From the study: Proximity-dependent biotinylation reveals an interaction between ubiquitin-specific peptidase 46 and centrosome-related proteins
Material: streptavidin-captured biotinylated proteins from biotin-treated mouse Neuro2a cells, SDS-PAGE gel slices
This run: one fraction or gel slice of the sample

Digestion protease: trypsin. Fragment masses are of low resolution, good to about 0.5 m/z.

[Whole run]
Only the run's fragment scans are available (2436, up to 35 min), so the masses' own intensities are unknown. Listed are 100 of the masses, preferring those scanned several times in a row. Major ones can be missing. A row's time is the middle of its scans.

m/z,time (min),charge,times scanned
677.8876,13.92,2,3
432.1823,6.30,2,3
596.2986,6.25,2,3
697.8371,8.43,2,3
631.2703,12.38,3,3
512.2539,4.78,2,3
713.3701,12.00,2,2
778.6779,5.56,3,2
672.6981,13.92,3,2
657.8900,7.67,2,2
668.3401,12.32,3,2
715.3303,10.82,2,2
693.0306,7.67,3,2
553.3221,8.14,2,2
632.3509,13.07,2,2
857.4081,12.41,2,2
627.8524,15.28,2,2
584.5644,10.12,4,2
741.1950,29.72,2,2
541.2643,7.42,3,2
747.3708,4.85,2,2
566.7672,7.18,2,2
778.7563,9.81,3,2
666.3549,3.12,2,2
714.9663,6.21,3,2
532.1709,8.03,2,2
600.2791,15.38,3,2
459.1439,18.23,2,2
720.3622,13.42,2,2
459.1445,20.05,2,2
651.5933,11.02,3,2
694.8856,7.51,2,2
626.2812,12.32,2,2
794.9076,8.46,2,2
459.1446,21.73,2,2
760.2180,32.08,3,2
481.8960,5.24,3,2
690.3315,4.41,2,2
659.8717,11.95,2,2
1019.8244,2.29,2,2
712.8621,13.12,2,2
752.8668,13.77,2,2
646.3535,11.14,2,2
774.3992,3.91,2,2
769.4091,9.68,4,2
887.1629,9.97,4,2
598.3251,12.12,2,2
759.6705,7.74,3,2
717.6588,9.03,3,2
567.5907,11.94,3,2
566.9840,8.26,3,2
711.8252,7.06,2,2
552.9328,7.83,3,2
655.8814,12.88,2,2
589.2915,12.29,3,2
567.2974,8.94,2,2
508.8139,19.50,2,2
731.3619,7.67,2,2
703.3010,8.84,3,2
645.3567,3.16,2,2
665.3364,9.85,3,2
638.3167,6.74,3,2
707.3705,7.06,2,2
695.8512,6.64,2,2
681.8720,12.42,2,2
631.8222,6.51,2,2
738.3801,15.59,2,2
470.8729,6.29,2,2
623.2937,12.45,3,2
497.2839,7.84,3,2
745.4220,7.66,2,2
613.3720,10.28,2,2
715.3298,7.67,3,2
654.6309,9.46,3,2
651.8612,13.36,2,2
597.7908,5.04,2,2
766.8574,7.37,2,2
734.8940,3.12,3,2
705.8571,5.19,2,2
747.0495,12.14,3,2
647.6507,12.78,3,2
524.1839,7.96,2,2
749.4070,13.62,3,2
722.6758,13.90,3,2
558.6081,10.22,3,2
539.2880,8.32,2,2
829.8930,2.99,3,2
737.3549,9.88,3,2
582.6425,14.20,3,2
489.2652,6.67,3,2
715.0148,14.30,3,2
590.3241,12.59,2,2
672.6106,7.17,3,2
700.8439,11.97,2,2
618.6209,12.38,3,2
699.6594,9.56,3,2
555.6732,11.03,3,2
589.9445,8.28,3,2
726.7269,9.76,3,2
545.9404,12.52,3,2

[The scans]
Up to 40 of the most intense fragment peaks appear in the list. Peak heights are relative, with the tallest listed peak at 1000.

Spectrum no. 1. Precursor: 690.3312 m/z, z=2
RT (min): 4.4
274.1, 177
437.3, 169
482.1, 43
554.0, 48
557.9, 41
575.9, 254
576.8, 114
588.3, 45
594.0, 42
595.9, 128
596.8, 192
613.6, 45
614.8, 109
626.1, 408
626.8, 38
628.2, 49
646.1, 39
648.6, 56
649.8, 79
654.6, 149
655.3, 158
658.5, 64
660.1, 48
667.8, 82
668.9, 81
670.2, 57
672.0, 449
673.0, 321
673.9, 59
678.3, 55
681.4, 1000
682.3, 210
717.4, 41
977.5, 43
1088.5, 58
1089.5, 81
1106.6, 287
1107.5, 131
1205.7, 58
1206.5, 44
Peptide: EFTEREQGEVR
Confidence: very high, 99%
Annotated peaks:
274.1 → y2+
437.3 → y7++
588.3 → y5+
626.1 → y10++
681.4 → parent-H2O++
717.4 → y6+
977.5 → b8+
1088.5 → b9-H2O+
1089.5 → b9-NH3+
1106.6 → b9+
1107.5 → b9+ iso1
1205.7 → b10+
1206.5 → b10+ iso1

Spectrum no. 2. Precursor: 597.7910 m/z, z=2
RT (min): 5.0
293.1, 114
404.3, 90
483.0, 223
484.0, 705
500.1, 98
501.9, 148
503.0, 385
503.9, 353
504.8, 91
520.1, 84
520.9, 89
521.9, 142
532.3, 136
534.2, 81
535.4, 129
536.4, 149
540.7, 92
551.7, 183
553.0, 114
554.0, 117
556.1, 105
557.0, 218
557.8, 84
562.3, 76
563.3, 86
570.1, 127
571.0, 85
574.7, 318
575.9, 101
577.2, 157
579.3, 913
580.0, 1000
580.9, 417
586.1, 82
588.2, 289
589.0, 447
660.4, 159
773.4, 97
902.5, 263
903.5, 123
Peptide: YEELQQTAGR
Confidence: high, 90%
Annotated peaks:
293.1 → b2+
404.3 → y4+
532.3 → y5+
535.4 → b4+
589.0 → parent-H2O++
660.4 → y6+
773.4 → y7+
902.5 → y8+
903.5 → y8+ iso1

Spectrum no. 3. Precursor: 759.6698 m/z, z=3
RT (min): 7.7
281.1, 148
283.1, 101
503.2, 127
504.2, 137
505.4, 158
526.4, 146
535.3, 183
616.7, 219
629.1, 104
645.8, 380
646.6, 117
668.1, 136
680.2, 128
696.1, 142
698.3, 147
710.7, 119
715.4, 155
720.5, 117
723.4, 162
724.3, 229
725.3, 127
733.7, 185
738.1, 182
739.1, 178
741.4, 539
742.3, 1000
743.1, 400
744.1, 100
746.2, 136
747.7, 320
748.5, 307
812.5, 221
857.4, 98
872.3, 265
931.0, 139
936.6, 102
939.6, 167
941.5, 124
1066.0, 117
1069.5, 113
Peptide: LGTQPDSASSTYQENYEQMK
Confidence: high, 90%
Annotated peaks:
535.3 → y4+
698.3 → y5+
710.7 → y11++
733.7 → b14++
742.3 → a8+
812.5 → y6+
857.4 → b9+
872.3 → b16++
936.6 → b17++
939.6 → y16++
941.5 → y7+
1066.0 → b19++
1069.5 → y8+

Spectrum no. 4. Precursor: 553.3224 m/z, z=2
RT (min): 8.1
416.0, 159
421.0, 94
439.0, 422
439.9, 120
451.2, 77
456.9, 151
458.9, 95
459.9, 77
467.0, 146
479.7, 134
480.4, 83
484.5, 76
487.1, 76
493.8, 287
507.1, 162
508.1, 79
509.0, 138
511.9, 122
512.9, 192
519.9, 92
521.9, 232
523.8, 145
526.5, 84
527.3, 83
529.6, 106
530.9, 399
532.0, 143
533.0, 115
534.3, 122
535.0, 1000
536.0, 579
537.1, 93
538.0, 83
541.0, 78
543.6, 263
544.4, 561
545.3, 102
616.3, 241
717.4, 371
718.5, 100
Peptide: FGALTAEKLR
Confidence: very high, 99%
Annotated peaks:
451.2 → y8++
544.4 → parent-H2O++
616.3 → y5+
717.4 → y6+
718.5 → y6+ iso1

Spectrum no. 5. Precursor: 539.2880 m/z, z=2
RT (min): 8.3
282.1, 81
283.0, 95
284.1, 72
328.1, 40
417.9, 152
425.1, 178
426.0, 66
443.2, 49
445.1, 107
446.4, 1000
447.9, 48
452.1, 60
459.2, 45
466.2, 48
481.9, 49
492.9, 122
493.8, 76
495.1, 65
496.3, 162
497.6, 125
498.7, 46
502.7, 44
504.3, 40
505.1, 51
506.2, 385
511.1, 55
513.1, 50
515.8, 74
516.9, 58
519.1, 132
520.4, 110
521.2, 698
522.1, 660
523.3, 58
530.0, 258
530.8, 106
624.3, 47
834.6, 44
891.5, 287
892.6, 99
Peptide: SVGPLQYASR
Confidence: high, 90%
Annotated peaks:
417.9 → y7++
446.4 → y8++
496.3 → y4+
530.0 → parent-H2O++
624.3 → y5+
834.6 → y7+
891.5 → y8+
892.6 → y8+ iso1

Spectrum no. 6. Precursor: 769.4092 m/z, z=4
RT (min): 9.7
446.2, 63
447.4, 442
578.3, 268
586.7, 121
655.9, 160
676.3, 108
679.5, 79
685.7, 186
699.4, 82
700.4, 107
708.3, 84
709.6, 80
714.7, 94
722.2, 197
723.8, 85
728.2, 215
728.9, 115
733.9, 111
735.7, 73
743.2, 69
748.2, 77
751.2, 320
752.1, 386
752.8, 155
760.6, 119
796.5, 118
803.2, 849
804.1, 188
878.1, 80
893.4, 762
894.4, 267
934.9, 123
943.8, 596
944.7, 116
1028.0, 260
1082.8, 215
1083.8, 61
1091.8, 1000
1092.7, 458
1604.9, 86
Peptide: VSHYIINSSGPRPPVPPSPAQPPPGVSPSR
Confidence: high, 90%
Annotated peaks:
446.2 → y4+
447.4 → y9++
578.3 → b11++
685.7 → b20+++
699.4 → y7+
728.2 → b21+++
760.6 → b22+++
796.5 → y8+
803.2 → b15++
893.4 → y9+
894.4 → y9+ iso1
934.9 → b18-H2O++ or b18-NH3++
943.8 → b18++
1028.0 → b20++
1082.8 → b21-H2O++
1091.8 → b21++
1604.9 → b15+

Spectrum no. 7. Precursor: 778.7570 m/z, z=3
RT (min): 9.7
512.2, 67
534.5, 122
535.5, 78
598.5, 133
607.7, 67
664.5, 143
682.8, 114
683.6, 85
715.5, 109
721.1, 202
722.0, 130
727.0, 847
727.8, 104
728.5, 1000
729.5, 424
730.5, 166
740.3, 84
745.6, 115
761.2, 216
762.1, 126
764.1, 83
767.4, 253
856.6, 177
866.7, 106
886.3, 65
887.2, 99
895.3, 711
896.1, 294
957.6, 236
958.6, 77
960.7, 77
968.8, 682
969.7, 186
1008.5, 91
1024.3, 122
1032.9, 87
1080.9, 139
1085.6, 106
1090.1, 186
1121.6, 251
Peptide: GVNQFGNKYIQQTKPLTLER
Confidence: very high, 99%
Annotated peaks:
607.7 → y10++
727.0 → y18+++
728.5 → y6+
729.5 → y6+ iso1
740.3 → b13++
745.6 → y12++
856.6 → y7+
866.7 → y14++
895.3 → y15++
957.6 → y8+
958.6 → y8+ iso1
968.8 → y16++
1008.5 → b9+
1032.9 → y17++
1080.9 → b19++ or y18-H2O++
1085.6 → y9+
1121.6 → b10+

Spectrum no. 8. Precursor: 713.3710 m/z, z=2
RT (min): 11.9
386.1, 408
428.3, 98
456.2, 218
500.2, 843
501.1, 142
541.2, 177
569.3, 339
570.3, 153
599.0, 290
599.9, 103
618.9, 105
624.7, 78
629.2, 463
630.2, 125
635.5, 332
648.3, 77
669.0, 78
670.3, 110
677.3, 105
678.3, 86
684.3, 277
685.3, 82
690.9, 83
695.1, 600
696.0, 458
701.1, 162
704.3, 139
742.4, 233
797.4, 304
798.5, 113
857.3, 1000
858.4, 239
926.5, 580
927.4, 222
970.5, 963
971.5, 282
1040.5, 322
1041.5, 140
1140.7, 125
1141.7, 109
Peptide: GVEGLIDIENPNR
Confidence: very high, 99%
Annotated peaks:
386.1 → y3+
428.3 → a5+
456.2 → b5+
500.2 → y4+
501.1 → y4+ iso1
569.3 → b6+
570.3 → b6+ iso1
629.2 → y5+
630.2 → y5+ iso1
635.5 → y11++
684.3 → b7+
685.3 → b7+ iso1
704.3 → parent-H2O++
742.4 → y6+
797.4 → b8+
798.5 → b8+ iso1
857.3 → y7+
858.4 → y7+ iso1
926.5 → b9+
927.4 → b9+ iso1
970.5 → y8+
971.5 → y8+ iso1
1040.5 → b10+
1041.5 → b10+ iso1
1140.7 → y10+
1141.7 → y10+ iso1

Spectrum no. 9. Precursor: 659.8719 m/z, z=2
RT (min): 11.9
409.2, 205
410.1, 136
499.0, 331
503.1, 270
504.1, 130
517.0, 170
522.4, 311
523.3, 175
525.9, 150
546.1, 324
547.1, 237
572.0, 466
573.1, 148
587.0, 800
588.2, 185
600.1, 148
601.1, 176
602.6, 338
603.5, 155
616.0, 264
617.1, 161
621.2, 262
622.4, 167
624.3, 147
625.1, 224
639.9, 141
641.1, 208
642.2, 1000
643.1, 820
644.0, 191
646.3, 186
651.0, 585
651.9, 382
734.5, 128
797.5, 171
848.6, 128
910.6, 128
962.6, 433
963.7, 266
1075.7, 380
Peptide: DKLNNLVLFDK
Confidence: very high, 99%
Annotated peaks:
409.2 → y3+
522.4 → y4+
587.0 → b10++
602.6 → y10++
621.2 → y5+
651.0 → parent-H2O++
734.5 → y6+
797.5 → b7+
848.6 → y7+
910.6 → b8+
962.6 → y8+
963.7 → y8+ iso1
1075.7 → y9+

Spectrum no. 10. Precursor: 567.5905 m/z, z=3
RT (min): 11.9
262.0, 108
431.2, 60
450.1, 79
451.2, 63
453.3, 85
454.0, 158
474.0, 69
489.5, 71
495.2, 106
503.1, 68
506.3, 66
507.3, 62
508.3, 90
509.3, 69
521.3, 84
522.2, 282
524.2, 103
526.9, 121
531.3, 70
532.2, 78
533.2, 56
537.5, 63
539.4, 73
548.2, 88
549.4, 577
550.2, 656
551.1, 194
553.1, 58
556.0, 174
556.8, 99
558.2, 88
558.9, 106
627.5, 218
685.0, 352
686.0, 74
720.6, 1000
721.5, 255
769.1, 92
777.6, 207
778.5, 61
Peptide: FNADEFEDMVAEKR
Confidence: high, 90%
Annotated peaks:
262.0 → b2+
431.2 → b4-NH3+
489.5 → y8++
550.2 → b9++
627.5 → y10++
685.0 → y11++
720.6 → y12++
777.6 → y13++

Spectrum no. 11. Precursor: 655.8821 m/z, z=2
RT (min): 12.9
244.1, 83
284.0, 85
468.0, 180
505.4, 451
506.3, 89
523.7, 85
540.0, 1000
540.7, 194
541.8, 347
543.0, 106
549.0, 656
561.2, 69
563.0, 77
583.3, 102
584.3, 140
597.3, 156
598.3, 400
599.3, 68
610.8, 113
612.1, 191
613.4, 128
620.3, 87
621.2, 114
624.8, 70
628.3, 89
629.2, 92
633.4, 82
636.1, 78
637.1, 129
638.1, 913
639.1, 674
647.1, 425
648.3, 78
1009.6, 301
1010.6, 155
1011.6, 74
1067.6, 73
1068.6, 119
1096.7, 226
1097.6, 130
Peptide: LTSPEEIALLPK
Confidence: high, 90%
Annotated peaks:
244.1 → y2+
284.0 → b3-H2O+
505.4 → y9++
540.0 → y10-H2O++
549.0 → y10++
647.1 → parent-H2O++
1009.6 → y9+
1010.6 → y9+ iso1
1067.6 → b10+
1096.7 → y10+
1097.6 → y10+ iso1

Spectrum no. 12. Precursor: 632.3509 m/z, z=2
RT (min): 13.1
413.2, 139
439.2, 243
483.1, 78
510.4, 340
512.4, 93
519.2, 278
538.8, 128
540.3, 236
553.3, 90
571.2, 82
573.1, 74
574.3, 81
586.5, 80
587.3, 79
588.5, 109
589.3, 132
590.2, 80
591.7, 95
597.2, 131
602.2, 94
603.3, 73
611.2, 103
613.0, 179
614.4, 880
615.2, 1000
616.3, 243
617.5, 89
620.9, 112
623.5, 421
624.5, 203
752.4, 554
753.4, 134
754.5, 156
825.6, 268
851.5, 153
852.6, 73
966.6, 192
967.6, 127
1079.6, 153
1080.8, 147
Peptide: LALDVEIATYR
Confidence: very high, 99%
Annotated peaks:
413.2 → b4+
439.2 → y3+
510.4 → y4+
512.4 → b5+
540.3 → y9++
752.4 → y6+
753.4 → y6+ iso1
754.5 → b7+
825.6 → b8+
851.5 → y7+
852.6 → y7+ iso1
966.6 → y8+
967.6 → y8+ iso1
1079.6 → y9+

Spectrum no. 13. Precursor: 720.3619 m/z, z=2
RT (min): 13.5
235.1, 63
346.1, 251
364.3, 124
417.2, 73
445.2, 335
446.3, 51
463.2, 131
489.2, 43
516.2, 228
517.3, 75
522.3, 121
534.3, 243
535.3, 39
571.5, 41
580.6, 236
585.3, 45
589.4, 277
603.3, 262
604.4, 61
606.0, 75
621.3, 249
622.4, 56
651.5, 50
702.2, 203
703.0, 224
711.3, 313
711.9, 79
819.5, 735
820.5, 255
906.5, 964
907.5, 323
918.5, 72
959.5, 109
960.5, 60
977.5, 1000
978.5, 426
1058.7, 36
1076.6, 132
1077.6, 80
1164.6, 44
Peptide: DFTVASPAEFVTR
Confidence: very high, 99%
Annotated peaks:
235.1 → a2+
346.1 → b3-H2O+
364.3 → b3+
445.2 → b4-H2O+
463.2 → b4+
489.2 → y9++
516.2 → b5-H2O+
522.3 → y4+
534.3 → b5+
535.3 → b5+ iso1
580.6 → y11-H2O++
589.4 → y11++
603.3 → b6-H2O+
604.4 → b6-H2O+ iso1
621.3 → b6+
622.4 → b6+ iso1
651.5 → y5+
711.3 → parent-H2O++
819.5 → y7+
820.5 → y7+ iso1
906.5 → y8+
907.5 → y8+ iso1
918.5 → b9+
959.5 → y9-H2O+
977.5 → y9+
978.5 → y9+ iso1
1058.7 → y10-H2O+
1076.6 → y10+
1077.6 → y10+ iso1
1164.6 → b11+

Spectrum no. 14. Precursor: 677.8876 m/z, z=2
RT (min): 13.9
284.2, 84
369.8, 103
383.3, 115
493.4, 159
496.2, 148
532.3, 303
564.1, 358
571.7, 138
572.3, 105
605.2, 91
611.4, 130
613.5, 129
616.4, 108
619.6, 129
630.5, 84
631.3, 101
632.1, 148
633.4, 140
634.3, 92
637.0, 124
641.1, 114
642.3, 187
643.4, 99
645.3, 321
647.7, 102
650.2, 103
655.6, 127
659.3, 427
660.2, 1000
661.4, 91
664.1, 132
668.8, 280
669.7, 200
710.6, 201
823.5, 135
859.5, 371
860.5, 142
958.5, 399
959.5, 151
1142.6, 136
Peptide: LVAIVDVIDQNR
Confidence: very high, 99%
Annotated peaks:
284.2 → b3+
532.3 → y4+
611.4 → b6+
645.3 → y5+
668.8 → parent-H2O++
710.6 → b7+
823.5 → b8+
859.5 → y7+
860.5 → y7+ iso1
958.5 → y8+
959.5 → y8+ iso1
1142.6 → y10+

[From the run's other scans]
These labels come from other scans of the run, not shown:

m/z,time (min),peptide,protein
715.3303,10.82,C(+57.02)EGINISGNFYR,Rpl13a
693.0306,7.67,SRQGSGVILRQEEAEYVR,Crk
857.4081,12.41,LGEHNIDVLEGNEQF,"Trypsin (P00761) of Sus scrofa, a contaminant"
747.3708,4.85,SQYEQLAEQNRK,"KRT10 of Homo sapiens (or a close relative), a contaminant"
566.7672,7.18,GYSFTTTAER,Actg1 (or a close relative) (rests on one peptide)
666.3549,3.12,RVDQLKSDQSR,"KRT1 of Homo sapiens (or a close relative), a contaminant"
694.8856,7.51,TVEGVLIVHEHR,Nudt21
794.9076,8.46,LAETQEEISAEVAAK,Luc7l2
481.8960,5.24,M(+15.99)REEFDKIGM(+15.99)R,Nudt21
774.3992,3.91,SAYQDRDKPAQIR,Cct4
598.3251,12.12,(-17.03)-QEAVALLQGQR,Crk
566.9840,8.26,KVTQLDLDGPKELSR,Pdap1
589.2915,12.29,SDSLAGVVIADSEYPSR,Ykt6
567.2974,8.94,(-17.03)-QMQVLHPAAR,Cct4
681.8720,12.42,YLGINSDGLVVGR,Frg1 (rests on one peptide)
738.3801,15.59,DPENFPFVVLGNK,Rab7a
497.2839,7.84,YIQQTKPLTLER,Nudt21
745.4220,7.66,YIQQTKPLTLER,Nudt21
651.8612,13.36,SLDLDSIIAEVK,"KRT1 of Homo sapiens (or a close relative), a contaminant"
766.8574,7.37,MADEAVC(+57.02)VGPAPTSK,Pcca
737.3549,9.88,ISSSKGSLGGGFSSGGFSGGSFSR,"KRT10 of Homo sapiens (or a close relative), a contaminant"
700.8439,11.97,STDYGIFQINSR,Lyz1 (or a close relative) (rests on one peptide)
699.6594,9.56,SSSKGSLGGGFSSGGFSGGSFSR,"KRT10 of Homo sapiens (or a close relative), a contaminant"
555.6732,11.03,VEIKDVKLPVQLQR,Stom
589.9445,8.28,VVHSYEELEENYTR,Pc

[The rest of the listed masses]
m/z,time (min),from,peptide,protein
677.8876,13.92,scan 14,LVAIVDVIDQNR,Rpl14
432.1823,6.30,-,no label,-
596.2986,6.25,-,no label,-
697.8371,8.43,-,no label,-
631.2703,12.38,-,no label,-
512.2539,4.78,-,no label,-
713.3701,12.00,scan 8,GVEGLIDIENPNR,Pdap1
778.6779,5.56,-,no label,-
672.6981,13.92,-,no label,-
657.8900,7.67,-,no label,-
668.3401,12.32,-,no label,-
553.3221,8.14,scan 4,FGALTAEKLR,Lypla2
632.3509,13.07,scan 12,LALDVEIATYR,"KRT2 of Homo sapiens (or a close relative), a contaminant"
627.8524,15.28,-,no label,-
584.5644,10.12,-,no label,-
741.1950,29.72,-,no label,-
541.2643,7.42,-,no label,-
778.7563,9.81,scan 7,GVNQFGNKYIQQTKPLTLER,Nudt21
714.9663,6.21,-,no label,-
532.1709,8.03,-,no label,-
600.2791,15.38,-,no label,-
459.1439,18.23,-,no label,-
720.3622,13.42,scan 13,DFTVASPAEFVTR,Acaca (or a close relative)
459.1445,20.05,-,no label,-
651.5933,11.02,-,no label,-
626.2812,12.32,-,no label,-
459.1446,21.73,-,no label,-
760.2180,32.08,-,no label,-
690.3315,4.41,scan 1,EFTEREQGEVR,Uchl1
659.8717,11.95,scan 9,DKLNNLVLFDK,Rps25
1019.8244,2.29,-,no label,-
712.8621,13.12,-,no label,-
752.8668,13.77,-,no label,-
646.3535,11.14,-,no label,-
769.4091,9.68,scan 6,VSHYIINSSGPRPPVPPSPAQPPPGVSPSR,Crk
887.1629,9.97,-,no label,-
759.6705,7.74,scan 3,LGTQPDSASSTYQENYEQMK,Mccc2
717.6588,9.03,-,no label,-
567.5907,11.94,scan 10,FNADEFEDMVAEKR,Rpl10
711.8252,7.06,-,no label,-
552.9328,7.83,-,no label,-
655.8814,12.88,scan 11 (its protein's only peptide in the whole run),LTSPEEIALLPK,Mthfsl (rests on one peptide)
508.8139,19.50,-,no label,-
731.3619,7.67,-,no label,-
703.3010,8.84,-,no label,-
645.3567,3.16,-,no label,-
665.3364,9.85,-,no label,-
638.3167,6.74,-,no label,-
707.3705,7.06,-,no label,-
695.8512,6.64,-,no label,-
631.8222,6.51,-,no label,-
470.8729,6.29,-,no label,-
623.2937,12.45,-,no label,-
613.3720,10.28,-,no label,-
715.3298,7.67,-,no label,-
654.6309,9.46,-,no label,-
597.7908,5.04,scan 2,YEELQQTAGR,"KRT5 of Homo sapiens (or a close relative), a contaminant"
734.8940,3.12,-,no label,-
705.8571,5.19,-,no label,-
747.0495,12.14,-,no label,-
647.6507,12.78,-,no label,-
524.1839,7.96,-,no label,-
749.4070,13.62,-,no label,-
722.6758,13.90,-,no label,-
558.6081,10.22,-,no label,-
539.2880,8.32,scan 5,SVGPLQYASR,Vma22
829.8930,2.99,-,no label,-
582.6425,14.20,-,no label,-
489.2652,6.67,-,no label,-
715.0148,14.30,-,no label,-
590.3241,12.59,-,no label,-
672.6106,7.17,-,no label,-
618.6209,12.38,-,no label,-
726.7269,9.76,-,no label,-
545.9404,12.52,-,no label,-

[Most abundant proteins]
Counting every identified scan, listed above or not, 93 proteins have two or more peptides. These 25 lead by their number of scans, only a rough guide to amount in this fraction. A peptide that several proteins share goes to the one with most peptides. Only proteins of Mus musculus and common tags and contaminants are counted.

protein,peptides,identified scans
"Keratin, type II cytoskeletal 1 (KRT1, P04264, Homo sapiens), a common contaminant",25,37
"Keratin, type I cytoskeletal 10 (KRT10, P13645, Homo sapiens), a common contaminant",25,35
"Keratin, type II cytoskeletal 2 epidermal (KRT2, P35908, Homo sapiens), a common contaminant",27,31
"Cleavage and polyadenylation specificity factor subunit 5 (Nudt21, Q9CQF3)",14,26
"Acetyl-CoA carboxylase 1 (Acaca, Q5SWU9)",18,22
"Adapter molecule crk (Crk, Q64010)",11,20
"28 kDa heat- and acid-stable phosphoprotein (Pdap1, Q3UHX2)",14,18
"Keratin, type I cytoskeletal 9 (KRT9, P35527, Homo sapiens), a common contaminant",12,16
"Methylcrotonoyl-CoA carboxylase beta chain, mitochondrial (Mccc2, Q3ULD5)",12,15
"Trypsin (P00761, Sus scrofa), a common contaminant",4,15
"Pyruvate carboxylase, mitochondrial (Pc, Q05920)",10,11
"T-complex protein 1 subunit delta (Cct4, P80315)",8,11
"Heat shock cognate 71 kDa protein (Hspa8, P63017)",9,10
"Proteasome subunit beta type-1 (Psmb1, O09061)",6,10
"Propionyl-CoA carboxylase beta chain, mitochondrial (Pccb, Q99MN9)",9,9
"Large ribosomal subunit protein uL13 (Rpl13a, P19253)",6,9
"Protein LSM12 (Lsm12, Q9D0R8)",6,9
"GTP-binding nuclear protein Ran (Ran, P62827)",6,8
"Ras-related protein Rab-6A (Rab6a, P35279)",6,8
"Propionyl-CoA carboxylase alpha chain, mitochondrial (Pcca, Q91ZA3)",6,7
"Keratin, type I cytoskeletal 14 (KRT14, P02533, Homo sapiens), a common contaminant",6,7
"Peroxiredoxin-4 (Prdx4, O08807)",5,7
"Synaptobrevin homolog YKT6 (Ykt6, Q9CQW1)",5,7
"Large ribosomal subunit protein eL14 (Rpl14, Q9CR57)",4,7
"Small ribosomal subunit protein eS25 (Rps25, P62852)",5,6